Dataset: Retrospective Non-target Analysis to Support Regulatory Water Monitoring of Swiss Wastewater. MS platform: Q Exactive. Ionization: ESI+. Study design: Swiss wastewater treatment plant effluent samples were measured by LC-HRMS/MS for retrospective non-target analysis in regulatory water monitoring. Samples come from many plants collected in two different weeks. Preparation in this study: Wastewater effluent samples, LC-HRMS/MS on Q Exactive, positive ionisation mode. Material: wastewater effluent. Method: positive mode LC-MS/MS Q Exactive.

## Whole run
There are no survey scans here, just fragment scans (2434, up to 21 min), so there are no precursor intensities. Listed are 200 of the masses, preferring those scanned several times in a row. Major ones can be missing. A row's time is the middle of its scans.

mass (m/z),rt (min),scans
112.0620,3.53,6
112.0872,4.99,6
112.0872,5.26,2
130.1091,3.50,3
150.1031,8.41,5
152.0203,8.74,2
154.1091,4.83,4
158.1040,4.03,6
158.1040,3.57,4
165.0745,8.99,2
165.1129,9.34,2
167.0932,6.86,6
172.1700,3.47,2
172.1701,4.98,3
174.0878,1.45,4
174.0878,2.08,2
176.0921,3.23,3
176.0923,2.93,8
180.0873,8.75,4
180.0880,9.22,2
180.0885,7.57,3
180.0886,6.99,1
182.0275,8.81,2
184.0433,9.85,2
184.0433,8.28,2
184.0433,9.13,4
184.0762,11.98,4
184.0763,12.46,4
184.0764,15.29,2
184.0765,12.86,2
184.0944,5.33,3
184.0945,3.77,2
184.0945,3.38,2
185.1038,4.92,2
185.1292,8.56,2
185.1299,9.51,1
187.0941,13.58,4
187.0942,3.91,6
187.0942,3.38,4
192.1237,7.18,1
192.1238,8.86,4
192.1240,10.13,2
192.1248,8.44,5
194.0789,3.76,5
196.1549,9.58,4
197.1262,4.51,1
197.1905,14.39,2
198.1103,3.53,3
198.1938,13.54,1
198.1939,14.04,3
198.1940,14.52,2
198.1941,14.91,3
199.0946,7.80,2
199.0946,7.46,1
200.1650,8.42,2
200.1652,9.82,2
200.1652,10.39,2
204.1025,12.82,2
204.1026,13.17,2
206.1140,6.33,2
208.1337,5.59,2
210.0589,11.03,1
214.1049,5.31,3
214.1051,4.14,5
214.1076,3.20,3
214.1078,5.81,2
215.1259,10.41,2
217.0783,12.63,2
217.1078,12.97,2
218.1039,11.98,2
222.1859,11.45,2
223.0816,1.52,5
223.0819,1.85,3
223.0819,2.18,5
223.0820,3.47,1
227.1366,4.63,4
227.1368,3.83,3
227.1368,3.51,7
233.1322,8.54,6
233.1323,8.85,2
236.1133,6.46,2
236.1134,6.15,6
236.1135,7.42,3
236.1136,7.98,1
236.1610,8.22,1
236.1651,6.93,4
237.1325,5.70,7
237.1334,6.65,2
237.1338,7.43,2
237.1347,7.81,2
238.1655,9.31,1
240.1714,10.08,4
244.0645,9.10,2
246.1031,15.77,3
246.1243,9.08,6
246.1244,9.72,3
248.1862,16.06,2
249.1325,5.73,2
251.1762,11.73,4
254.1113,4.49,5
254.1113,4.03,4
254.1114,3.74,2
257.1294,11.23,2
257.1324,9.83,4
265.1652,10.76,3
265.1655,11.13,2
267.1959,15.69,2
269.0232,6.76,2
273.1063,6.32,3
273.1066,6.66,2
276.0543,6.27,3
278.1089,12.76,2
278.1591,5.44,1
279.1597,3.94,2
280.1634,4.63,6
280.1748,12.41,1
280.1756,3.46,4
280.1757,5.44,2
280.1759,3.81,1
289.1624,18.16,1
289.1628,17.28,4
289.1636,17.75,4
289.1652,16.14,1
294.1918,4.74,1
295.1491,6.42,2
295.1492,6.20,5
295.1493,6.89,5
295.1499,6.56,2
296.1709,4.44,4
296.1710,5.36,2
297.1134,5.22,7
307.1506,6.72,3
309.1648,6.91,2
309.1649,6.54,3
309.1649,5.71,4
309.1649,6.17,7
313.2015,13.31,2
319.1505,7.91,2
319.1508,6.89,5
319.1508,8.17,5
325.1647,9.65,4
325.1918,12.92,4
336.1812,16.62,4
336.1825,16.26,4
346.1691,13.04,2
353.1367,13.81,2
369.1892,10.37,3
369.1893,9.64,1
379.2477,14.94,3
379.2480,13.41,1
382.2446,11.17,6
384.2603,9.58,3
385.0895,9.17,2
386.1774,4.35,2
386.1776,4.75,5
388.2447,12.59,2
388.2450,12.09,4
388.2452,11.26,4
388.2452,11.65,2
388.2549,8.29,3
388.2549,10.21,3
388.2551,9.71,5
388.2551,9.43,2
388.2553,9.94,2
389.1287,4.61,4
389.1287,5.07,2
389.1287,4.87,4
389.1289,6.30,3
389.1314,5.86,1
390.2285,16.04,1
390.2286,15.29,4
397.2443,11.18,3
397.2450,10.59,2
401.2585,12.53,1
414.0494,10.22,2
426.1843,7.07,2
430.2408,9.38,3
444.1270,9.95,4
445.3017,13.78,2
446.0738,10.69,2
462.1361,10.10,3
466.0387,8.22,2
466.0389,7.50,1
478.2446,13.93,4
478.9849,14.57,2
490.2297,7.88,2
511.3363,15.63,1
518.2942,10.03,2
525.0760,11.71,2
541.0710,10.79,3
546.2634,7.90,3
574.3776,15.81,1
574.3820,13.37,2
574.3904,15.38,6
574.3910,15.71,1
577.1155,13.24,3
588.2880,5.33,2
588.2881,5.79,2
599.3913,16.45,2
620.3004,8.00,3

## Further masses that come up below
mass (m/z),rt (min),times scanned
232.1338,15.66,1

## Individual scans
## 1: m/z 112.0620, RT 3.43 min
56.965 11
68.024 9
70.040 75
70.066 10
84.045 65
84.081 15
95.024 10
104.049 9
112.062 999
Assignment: C3H6N5+; most likely C3H5N5 as [M+H]+. No structure assigned.

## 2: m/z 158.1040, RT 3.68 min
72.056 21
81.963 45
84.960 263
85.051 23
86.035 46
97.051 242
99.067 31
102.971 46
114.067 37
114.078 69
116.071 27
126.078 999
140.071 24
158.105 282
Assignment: C5H12N5O+; most likely C5H11N5O as [M+H]+. No structure assigned.

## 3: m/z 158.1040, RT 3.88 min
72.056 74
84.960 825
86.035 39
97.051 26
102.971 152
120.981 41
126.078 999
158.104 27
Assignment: C5H12N5O+; most likely C5H11N5O as [M+H]+. No structure assigned.

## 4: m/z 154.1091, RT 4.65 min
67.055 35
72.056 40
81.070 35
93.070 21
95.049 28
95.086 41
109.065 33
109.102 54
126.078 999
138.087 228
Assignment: C6H12N5+; most likely C6H11N5 as [M+H]+. No structure assigned.

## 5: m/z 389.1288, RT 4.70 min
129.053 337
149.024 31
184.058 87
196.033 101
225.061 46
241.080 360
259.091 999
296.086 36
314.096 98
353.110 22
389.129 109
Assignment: [M+Na]+ of C12H22N4O9; best candidate, uncertain: CCOC(=O)NNC(=O)OCCOCCOC(=O)NNC(=O)OCC. Likely class: Carboxylic acids and derivatives.
Annotated peaks: 389.129: C12H22N4NaO9+ (precursor); 314.096: C10H17N3NaO7+ loss of C2H5NO2; 259.091: C8H16N2NaO6+ loss of C4H6N2O3; 241.080: C8H14N2NaO5+ loss of C4H8N2O4; 196.033: C5H7N3NaO4+ loss of C7H15NO5; 184.058: C6H11NNaO4+; 129.053: C4H10NaO3+
Ranked candidates for C12H22N4O9 [M+Na]+: CCOC(=O)NNC(=O)OCCOCCOC(=O)NNC(=O)OCC, p=0.57; none of these, p=0.43

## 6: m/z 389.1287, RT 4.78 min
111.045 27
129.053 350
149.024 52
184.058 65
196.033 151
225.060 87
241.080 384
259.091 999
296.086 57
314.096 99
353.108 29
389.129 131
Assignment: [M+Na]+ of C12H22N4O9; best candidate, uncertain: CCOC(=O)NNC(=O)OCCOCCOC(=O)NNC(=O)OCC. Likely class: Carboxylic acids and derivatives.
Annotated peaks: 389.129: C12H22N4NaO9+ (precursor); 314.096: C10H17N3NaO7+ loss of C2H5NO2; 296.086: C10H15N3NaO6+ loss of C2H7NO3; 259.091: C8H16N2NaO6+ loss of C4H6N2O3; 241.080: C8H14N2NaO5+ loss of C4H8N2O4; 196.033: C5H7N3NaO4+ loss of C7H15NO5; 184.058: C6H11NNaO4+; 149.024: C8H5O3+; 129.053: C4H10NaO3+
Ranked candidates for C12H22N4O9 [M+Na]+: CCOC(=O)NNC(=O)OCCOCCOC(=O)NNC(=O)OCC, p=0.57; none of these, p=0.43

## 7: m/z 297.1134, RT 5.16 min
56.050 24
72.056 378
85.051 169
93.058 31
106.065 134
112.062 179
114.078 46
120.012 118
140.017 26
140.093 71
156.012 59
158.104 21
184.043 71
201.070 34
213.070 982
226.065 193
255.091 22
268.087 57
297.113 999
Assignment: C11H17N6O2S+; most likely C11H16N6O2S as [M+H]+. No structure assigned.
Annotated peaks: 297.113: C11H17N6O2S+ (precursor); 268.087: C10H14N5O2S+ loss of CH3N; 226.065: C9H12N3O2S+ loss of C2H5N3; 213.070: C9H13N2O2S+ loss of C2H4N4; 184.043: C8H10NO2S+ loss of C3H7N5; 156.012: C6H6NO2S+ loss of C5H11N5; 140.093: C5H10N5+ loss of C6H7NO2S; 120.012: C3H6NO2S+ loss of C8H11N5; 106.065: C7H8N+ loss of C4H9N5O2S
Ranked candidates for C11H16N6O2S [M+H]+: NC1=NCN(CCS(=O)(=O)Nc2ccccc2)C(N)=N1 (in silico), p=0.11; none of these, p=0.89

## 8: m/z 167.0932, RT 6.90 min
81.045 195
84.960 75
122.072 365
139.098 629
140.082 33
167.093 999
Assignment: [M+H]+ of C7H10N4O; best candidate, uncertain: 4-amino-5-formamidomethyl-2-methylpyrimidine, Cc1ncc(CNC=O)c(N)n1.
Annotated peaks: 167.093: C7H11N4O+ (precursor); 140.082: C6H10N3O+ loss of HCN; 139.098: C6H11N4+ loss of CO; 122.072: C6H8N3+ loss of CH3NO; 81.045: C4H5N2+ loss of C3H6N2O
Ranked candidates for C7H10N4O [M+H]+: 4-amino-5-formamidomethyl-2-methylpyrimidine, Cc1ncc(CNC=O)c(N)n1, p=0.65; none of these, p=0.35

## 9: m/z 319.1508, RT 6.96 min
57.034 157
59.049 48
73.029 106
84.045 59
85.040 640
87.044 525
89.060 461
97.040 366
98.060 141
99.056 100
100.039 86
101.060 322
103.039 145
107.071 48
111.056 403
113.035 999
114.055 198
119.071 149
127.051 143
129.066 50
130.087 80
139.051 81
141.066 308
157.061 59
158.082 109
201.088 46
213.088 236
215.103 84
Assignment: C13H23N2O7+; most likely C13H22N2O7 as [M+H]+. No structure assigned.
Annotated peaks: 215.103: C9H15N2O4+ loss of C4H8O3; 213.088: C9H13N2O4+ loss of C4H10O3; 201.088: C8H13N2O4+ loss of C5H10O3; 158.082: C7H12NO3+ loss of C6H11NO4; 157.061: C6H9N2O3+ loss of C7H14O4; 141.066: C6H9N2O2+ loss of C7H14O5; 139.051: C6H7N2O2+ loss of C7H16O5; 130.087: C6H12NO2+ loss of C7H11NO5; 129.066: C5H9N2O2+ loss of C8H14O5; 127.051: C5H7N2O2+ loss of C8H16O5; 119.071: C5H11O3+; 114.055: C5H8NO2+; 113.035: C4H5N2O2+; 111.056: C5H7N2O+; 107.071: C4H11O3+; 103.039: C4H7O3+; 101.060: C5H9O2+; 100.039: C4H6NO2+; 99.056: C4H7N2O+; 98.060: C5H8NO+; 97.040: C4H5N2O+; 89.060: C4H9O2+; 87.044: C4H7O2+; 85.040: C3H5N2O+; 84.045: C4H6NO+; 73.029: C3H5O2+; 59.049: C3H7O+; 57.034: C3H5O+

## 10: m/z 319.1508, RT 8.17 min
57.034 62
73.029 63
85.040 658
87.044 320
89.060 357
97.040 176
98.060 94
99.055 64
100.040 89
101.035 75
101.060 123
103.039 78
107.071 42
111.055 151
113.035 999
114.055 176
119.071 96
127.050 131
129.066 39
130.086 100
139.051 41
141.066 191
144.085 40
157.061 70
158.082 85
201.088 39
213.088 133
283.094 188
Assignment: C13H23N2O7+; most likely C13H22N2O7 as [M+H]+. No structure assigned.
Annotated peaks: 213.088: C9H13N2O4+ loss of C4H10O3; 158.082: C7H12NO3+ loss of C6H11NO4; 157.061: C6H9N2O3+ loss of C7H14O4; 141.066: C6H9N2O2+ loss of C7H14O5; 139.051: C6H7N2O2+ loss of C7H16O5; 130.086: C6H12NO2+ loss of C7H11NO5; 127.050: C5H7N2O2+ loss of C8H16O5; 119.071: C5H11O3+; 114.055: C5H8NO2+; 113.035: C4H5N2O2+; 111.055: C5H7N2O+; 107.071: C4H11O3+; 103.039: C4H7O3+; 101.060: C5H9O2+; 101.035: C3H5N2O2+; 100.040: C4H6NO2+; 99.055: C4H7N2O+; 98.060: C5H8NO+; 97.040: C4H5N2O+; 89.060: C4H9O2+; 87.044: C4H7O2+; 85.040: C3H5N2O+; 73.029: C3H5O2+; 57.034: C3H5O+

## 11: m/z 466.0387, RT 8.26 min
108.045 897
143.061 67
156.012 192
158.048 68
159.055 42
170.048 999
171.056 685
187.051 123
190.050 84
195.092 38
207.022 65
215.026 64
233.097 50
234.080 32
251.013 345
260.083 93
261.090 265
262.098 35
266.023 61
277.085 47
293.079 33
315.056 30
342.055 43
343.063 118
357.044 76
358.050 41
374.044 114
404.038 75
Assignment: Tentatively CC(=O)Nc1ccc(N=Nc2c(S(=O)(=O)O)cc3cc(S(=O)(=O)O)ccc3c2O)cc1 or a related isomer (C18H15N3O8S2, [M+H]+). Likely class: Naphthalenes.
Annotated peaks: 404.038: C17H14N3O5S2+ loss of CH2O3; 374.044: C16H12N3O6S+ loss of C2H4O2S; 358.050: C16H12N3O5S+ loss of C2H4O3S; 343.063: C16H13N3O4S+•; 342.055: C16H12N3O4S+ loss of C2H4O4S; 266.023: C10H8N3O4S+; 261.090: C16H11N3O+•; 260.083: C16H10N3O+; 233.097: C17H13O+; 207.022: C9H7N2O2S+; 190.050: C10H8NO3+; 187.051: C10H7N2O2+; 171.056: C10H7N2O+; 159.055: C9H7N2O+; 156.012: C6H6NO2S+; 143.061: C9H7N2+; 108.045: C6H6NO+

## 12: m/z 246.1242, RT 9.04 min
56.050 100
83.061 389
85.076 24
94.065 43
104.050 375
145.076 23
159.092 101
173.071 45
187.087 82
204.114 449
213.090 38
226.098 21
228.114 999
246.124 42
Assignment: 4-Acetamidoantipyrine, C13H15N3O2, [M+H]+, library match (level 2). SMILES c1(=O)c(NC(C)=O)c(C)n(C)n1-c1ccccc1. Class: Organoheterocyclic compounds / Azoles.
Annotated peaks: 246.124: C13H16N3O2+ (precursor); 228.114: C13H14N3O+ loss of H2O; 204.114: C11H14N3O+ loss of C2H2O; 187.087: C11H11N2O+ (*c1c(C)n(C)n(-c2ccccc2)c1=O); 173.071: C10H9N2O+ loss of C3H7NO; 159.092: C10H11N2+ loss of C3H5NO2; 145.076: C9H9N2+ loss of C4H7NO2; 104.050: C7H6N+ loss of C6H10N2O2; 94.065: C6H8N+ loss of C7H8N2O2; 85.076: C4H9N2+ loss of C9H7NO2; 83.061: C4H7N2+ loss of C9H9NO2; 56.050: C3H6N+ loss of C10H10N2O2

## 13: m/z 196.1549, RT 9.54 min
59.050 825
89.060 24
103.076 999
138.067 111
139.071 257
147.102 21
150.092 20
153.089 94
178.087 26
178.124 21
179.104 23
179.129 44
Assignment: 2-(2-(2-ethoxyethoxy)ethoxy)ethanol, COCCOCCOCCOC or a close isomer (C8H18O4, [M+NH4]+). Likely class: Organooxygen compounds.
Annotated peaks: 179.129: C8H19O4+ loss of NH3; 103.076: C5H11O2+; 59.050: C3H7O+
Ranked candidates for C8H18O4 [M+NH4]+: 2-(2-(2-ethoxyethoxy)ethoxy)ethanol, COCCOCCOCCOC, p=0.46; none of these, p=0.54

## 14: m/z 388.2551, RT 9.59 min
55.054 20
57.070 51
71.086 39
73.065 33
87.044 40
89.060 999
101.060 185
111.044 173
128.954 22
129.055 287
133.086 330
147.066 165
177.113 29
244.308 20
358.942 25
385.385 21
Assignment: [M+NH4]+ of C16H34O9; probably Octaethylene glycol, OCCOCCOCCOCCOCCOCCOCCOCCO or a near isomer. Likely class: Organooxygen compounds.
Annotated peaks: 147.066: C6H11O4+; 133.086: C6H13O3+; 129.055: C6H9O3+; 111.044: C6H7O2+; 101.060: C5H9O2+; 89.060: C4H9O2+; 87.044: C4H7O2+; 57.070: C4H9+
Ranked candidates for C16H34O9 [M+NH4]+: Octaethylene glycol, OCCOCCOCCOCCOCCOCCOCCOCCO, p=0.44; none of these, p=0.56

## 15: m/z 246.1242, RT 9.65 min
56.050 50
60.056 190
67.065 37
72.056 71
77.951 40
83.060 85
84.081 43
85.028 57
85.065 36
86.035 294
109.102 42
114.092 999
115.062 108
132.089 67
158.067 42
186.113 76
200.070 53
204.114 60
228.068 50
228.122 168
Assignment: [M+H]+ of C13H15N3O2; best candidate, uncertain: Cc1c(N(C)C=O)c(=O)n(-c2ccccc2)n1C. A better scan would help confirm this.
Annotated peaks: 204.114: C11H14N3O+ loss of C2H2O; 200.070: C12H10NO2+ loss of CH6N2; 114.092: C6H12NO+ loss of C7H4N2O; 109.102: C8H13+ loss of C5H3N3O2; 85.028: C4H5O2+ loss of C9H11N3; 84.081: C5H10N+ loss of C8H6N2O2; 83.060: C4H7N2+ loss of C9H9NO2; 56.050: C3H6N+ loss of C10H10N2O2
Ranked candidates for C13H15N3O2 [M+H]+: Cc1c(N(C)C=O)c(=O)n(-c2ccccc2)n1C, p=0.51; none of these, p=0.49

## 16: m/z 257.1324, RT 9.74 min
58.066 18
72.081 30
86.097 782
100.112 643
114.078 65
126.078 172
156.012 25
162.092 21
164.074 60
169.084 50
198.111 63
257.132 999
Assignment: C12H21N2O2S+; most likely C12H20N2O2S as [M+H]+. No structure assigned.
Annotated peaks: 257.132: C12H21N2O2S+ (precursor); 164.074: C6H14NO2S+ loss of C6H7N; 100.112: C6H14N+ loss of C6H7NO2S; 86.097: C5H12N+ loss of C7H9NO2S
Ranked candidates for C12H20N2O2S [M+H]+: 4-[2-(diethylamino)ethylsulfonyl]aniline, CCN(CC)CCS(=O)(=O)c1ccc(N)cc1, p=0.34; 2-[2-(diethylamino)ethylsulfonyl]aniline, CCN(CC)CCS(=O)(=O)c1ccccc1N, p=0.04; none of these, p=0.62

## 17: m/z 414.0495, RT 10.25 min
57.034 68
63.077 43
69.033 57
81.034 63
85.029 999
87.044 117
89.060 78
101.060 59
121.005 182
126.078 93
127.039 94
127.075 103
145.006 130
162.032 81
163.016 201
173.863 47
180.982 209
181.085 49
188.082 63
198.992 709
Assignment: Level 3: C12H19Cl3O8 | [M+NH4]+ | Sucralose or isomer | OCC1OC(OC2(CCl)OC(CCl)C(O)C2O)C(O)C(O)C1Cl.
Annotated peaks: 198.992: C6H9Cl2O3+; 180.982: C6H7Cl2O2+; 163.016: C6H8ClO3+; 162.032: C6H9ClNO2+; 145.006: C6H6ClO2+; 127.039: C6H7O3+; 121.005: C4H6ClO2+; 85.029: C4H5O2+

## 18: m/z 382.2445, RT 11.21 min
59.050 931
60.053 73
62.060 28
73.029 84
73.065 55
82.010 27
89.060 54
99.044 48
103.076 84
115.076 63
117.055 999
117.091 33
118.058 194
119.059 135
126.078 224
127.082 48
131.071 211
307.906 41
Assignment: C17H36NO8+; most likely C17H32O8 as [M+NH4]+. No structure assigned.
Annotated peaks: 131.071: C6H11O3+; 117.055: C5H9O3+; 115.076: C6H11O2+; 103.076: C5H11O2+; 99.044: C5H7O2+; 89.060: C4H9O2+; 73.065: C4H9O+; 73.029: C3H5O2+; 59.050: C3H7O+

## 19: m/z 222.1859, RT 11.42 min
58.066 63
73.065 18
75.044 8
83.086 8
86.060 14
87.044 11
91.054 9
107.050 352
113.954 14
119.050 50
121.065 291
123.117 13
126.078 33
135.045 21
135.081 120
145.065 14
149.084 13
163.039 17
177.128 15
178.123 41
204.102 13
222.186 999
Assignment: Likely Tapentadol, CCC(c1cccc(O)c1)C(C)CN(C)C (C14H23NO, [M+H]+). Likely class: Benzene and substituted derivatives.
Annotated peaks: 222.186: C14H24NO+ (precursor); 178.123: C11H16NO+ loss of C3H8; 177.128: C12H17O+ loss of C2H7N; 135.081: C9H11O+ (*C(CC)c1cccc(O)c1); 121.065: C8H9O+ loss of C6H15N; 119.050: C8H7O+; 107.050: C7H7O+ loss of C7H17N; 73.065: C4H9O+ loss of C10H15N; 58.066: C3H8N+ dimethyliminium
Ranked candidates for C14H23NO [M+H]+: Tapentadol, CCC(c1cccc(O)c1)C(C)CN(C)C, p=0.87; none of these, p=0.13

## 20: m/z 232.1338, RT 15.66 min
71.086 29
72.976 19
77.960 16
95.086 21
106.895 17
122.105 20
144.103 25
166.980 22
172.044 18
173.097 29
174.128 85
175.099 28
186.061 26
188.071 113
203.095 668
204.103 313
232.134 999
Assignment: Likely 7-Diethylamino-4-methylcoumarin, CCN(CC)c1ccc2c(C)cc(=O)oc2c1 (C14H17NO2, [M+H]+). Likely class: Coumarins and derivatives.
Annotated peaks: 232.134: C14H18NO2+ (precursor); 204.103: C12H14NO2+ loss of C2H4; 203.095: C12H13NO2+•; 188.071: C11H10NO2+ loss of C3H8; 174.128: C12H16N+ loss of C2H2O2; 173.097: C12H13O+ loss of C2H5NO; 71.086: C5H11+ loss of C9H7NO2
Ranked candidates for C14H17NO2 [M+H]+: 7-Diethylamino-4-methylcoumarin, CCN(CC)c1ccc2c(C)cc(=O)oc2c1, p=0.84; none of these, p=0.16

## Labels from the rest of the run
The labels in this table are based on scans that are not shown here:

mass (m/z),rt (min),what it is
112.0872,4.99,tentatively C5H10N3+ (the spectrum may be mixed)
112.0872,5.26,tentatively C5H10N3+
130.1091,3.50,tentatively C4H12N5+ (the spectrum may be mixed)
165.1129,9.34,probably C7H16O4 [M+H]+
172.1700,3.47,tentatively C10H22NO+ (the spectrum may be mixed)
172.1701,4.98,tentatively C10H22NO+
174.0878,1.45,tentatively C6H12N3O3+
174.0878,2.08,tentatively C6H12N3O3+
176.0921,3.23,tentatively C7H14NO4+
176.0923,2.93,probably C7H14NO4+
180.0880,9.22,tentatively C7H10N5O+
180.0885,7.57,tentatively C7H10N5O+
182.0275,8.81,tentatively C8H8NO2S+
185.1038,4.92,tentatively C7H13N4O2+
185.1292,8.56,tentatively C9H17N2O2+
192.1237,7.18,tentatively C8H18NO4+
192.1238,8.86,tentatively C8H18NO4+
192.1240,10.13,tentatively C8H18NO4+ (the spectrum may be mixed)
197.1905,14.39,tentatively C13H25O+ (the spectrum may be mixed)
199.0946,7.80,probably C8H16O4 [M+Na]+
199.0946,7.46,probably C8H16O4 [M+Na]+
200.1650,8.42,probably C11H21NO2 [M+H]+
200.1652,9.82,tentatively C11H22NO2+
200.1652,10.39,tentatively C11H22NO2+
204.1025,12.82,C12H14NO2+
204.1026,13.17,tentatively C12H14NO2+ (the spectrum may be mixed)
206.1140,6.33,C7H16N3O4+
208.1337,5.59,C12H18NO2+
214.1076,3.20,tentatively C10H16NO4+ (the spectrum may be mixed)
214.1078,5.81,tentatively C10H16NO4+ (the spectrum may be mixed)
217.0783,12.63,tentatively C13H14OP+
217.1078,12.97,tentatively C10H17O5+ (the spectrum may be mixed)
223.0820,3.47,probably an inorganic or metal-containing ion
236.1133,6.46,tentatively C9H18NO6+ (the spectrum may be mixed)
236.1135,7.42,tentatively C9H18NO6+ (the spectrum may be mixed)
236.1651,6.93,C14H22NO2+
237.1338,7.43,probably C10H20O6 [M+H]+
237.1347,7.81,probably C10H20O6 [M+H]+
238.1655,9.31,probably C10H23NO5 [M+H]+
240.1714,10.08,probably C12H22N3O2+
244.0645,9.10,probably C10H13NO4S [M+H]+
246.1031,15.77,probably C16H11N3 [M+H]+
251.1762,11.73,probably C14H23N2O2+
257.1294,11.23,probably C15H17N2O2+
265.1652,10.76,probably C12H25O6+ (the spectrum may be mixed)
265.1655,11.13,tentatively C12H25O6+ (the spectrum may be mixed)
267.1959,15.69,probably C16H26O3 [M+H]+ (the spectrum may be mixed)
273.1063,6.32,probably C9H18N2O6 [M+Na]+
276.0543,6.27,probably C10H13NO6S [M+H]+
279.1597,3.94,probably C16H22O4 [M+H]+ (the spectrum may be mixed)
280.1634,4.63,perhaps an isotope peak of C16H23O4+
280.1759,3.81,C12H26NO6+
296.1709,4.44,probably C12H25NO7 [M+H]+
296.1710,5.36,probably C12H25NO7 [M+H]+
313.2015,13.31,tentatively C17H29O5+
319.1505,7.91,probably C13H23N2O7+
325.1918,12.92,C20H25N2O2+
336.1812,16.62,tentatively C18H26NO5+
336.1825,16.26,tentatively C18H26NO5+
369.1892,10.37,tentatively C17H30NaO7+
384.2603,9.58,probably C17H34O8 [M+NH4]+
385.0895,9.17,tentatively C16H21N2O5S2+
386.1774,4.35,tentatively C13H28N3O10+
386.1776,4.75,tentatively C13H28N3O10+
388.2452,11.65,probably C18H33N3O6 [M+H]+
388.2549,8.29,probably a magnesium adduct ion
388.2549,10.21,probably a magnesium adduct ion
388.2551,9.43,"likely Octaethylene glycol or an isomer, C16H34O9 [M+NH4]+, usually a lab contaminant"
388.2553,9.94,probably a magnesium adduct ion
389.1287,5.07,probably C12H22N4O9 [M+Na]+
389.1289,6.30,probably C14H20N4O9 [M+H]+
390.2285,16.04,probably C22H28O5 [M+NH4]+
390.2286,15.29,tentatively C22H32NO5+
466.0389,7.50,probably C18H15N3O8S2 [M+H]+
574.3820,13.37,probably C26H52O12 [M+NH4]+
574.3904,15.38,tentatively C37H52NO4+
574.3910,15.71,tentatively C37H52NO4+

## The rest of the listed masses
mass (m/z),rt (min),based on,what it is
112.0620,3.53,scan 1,probably C3H5N5 [M+H]+
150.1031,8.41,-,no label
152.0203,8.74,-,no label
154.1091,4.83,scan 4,probably C6H11N5 [M+H]+
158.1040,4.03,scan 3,probably C5H11N5O [M+H]+
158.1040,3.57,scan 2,probably C5H11N5O [M+H]+
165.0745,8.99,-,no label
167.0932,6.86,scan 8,"tentatively 4-amino-5-formamidomethyl-2-methylpyrimidine, C7H10N4O [M+H]+"
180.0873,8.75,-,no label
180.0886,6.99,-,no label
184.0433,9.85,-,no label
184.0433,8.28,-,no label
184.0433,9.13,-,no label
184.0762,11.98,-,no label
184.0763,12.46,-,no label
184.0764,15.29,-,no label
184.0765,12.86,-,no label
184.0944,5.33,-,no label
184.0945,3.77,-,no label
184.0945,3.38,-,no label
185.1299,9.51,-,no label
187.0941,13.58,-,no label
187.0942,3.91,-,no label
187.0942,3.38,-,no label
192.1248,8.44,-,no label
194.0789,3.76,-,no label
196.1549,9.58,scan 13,"2-(2-(2-ethoxyethoxy)ethoxy)ethanol or an isomer, C8H18O4 [M+NH4]+, usually a lab contaminant"
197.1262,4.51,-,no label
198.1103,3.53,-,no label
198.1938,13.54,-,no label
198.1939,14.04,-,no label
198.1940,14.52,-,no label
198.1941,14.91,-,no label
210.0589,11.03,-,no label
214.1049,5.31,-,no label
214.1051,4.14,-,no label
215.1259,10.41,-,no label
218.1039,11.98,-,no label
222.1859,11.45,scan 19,"likely Tapentadol, C14H23NO [M+H]+"
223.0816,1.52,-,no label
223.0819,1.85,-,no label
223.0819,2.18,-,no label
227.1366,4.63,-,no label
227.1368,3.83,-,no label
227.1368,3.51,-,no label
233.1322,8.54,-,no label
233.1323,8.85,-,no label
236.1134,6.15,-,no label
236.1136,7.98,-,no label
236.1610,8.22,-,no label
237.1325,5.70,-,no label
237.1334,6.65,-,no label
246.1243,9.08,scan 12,"putatively 4-Acetamidoantipyrine, C13H15N3O2 [M+H]+"
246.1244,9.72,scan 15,"tentatively Cc1c(N(C)C=O)c(=O)n(-c2ccccc2)n1C, C13H15N3O2 [M+H]+"
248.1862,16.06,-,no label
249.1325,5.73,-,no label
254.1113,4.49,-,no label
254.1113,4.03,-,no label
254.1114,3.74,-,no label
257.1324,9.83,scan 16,probably C12H20N2O2S [M+H]+
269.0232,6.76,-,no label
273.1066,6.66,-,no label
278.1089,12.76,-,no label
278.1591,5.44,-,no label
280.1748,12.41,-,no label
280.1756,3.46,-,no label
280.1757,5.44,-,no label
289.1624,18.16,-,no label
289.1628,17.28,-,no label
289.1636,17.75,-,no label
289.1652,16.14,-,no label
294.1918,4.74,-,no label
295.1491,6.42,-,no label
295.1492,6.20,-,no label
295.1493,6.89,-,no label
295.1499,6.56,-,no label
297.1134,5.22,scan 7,probably C11H16N6O2S [M+H]+
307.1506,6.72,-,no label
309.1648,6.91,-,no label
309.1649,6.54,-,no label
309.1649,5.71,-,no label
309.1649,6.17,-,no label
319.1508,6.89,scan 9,probably C13H22N2O7 [M+H]+
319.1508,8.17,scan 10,probably C13H22N2O7 [M+H]+
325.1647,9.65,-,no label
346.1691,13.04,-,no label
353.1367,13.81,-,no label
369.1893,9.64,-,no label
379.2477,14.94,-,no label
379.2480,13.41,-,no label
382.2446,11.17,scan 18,probably C17H32O8 [M+NH4]+
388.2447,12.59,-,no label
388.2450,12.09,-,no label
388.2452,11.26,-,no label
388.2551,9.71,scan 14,"likely Octaethylene glycol or an isomer, C16H34O9 [M+NH4]+, usually a lab contaminant"
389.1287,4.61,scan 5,"tentatively CCOC(=O)NNC(=O)OCCOCCOC(=O)NNC(=O)OCC, C12H22N4O9 [M+Na]+"
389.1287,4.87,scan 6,"tentatively CCOC(=O)NNC(=O)OCCOCCOC(=O)NNC(=O)OCC, C12H22N4O9 [M+Na]+"
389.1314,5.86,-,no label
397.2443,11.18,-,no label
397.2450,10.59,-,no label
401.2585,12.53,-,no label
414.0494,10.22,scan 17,"tentatively Sucralose or an isomer, C12H19Cl3O8 [M+NH4]+"
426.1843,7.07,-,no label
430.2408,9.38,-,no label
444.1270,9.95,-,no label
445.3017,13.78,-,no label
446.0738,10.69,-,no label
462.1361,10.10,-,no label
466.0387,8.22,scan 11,"tentatively CC(=O)Nc1ccc(N=Nc2c(S(=O)(=O)O)cc3cc(S(=O)(=O)O)ccc3c2O)cc1 or an isomer, C18H15N3O8S2 [M+H]+"
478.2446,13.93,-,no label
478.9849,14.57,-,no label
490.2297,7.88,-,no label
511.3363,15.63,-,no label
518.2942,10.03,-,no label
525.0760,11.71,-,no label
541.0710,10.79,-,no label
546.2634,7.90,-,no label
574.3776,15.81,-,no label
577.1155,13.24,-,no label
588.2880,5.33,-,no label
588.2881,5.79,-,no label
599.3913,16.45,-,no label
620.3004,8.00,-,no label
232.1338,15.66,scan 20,"likely 7-Diethylamino-4-methylcoumarin, C14H17NO2 [M+H]+, usually a lab contaminant"

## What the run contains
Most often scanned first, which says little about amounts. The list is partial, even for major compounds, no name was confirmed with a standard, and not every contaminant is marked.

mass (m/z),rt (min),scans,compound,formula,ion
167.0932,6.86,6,tentatively 4-amino-5-formamidomethyl-2-methylpyrimidine,C7H10N4O,[M+H]+
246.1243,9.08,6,putatively 4-Acetamidoantipyrine,C13H15N3O2,[M+H]+
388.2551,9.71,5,"likely Octaethylene glycol or an isomer, usually a lab contaminant",C16H34O9,[M+NH4]+
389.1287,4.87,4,tentatively CCOC(=O)NNC(=O)OCCOCCOC(=O)NNC(=O)OCC,C12H22N4O9,[M+Na]+
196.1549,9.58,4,"2-(2-(2-ethoxyethoxy)ethoxy)ethanol or an isomer, usually a lab contaminant",C8H18O4,[M+NH4]+
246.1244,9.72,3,tentatively Cc1c(N(C)C=O)c(=O)n(-c2ccccc2)n1C,C13H15N3O2,[M+H]+
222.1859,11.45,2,likely Tapentadol,C14H23NO,[M+H]+
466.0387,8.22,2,tentatively CC(=O)Nc1ccc(N=Nc2c(S(=O)(=O)O)cc3cc(S(=O)(=O)O)ccc3c2O)cc1 or an isomer,C18H15N3O8S2,[M+H]+
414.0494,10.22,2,tentatively Sucralose or an isomer,C12H19Cl3O8,[M+NH4]+
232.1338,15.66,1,"likely 7-Diethylamino-4-methylcoumarin, usually a lab contaminant",C14H17NO2,[M+H]+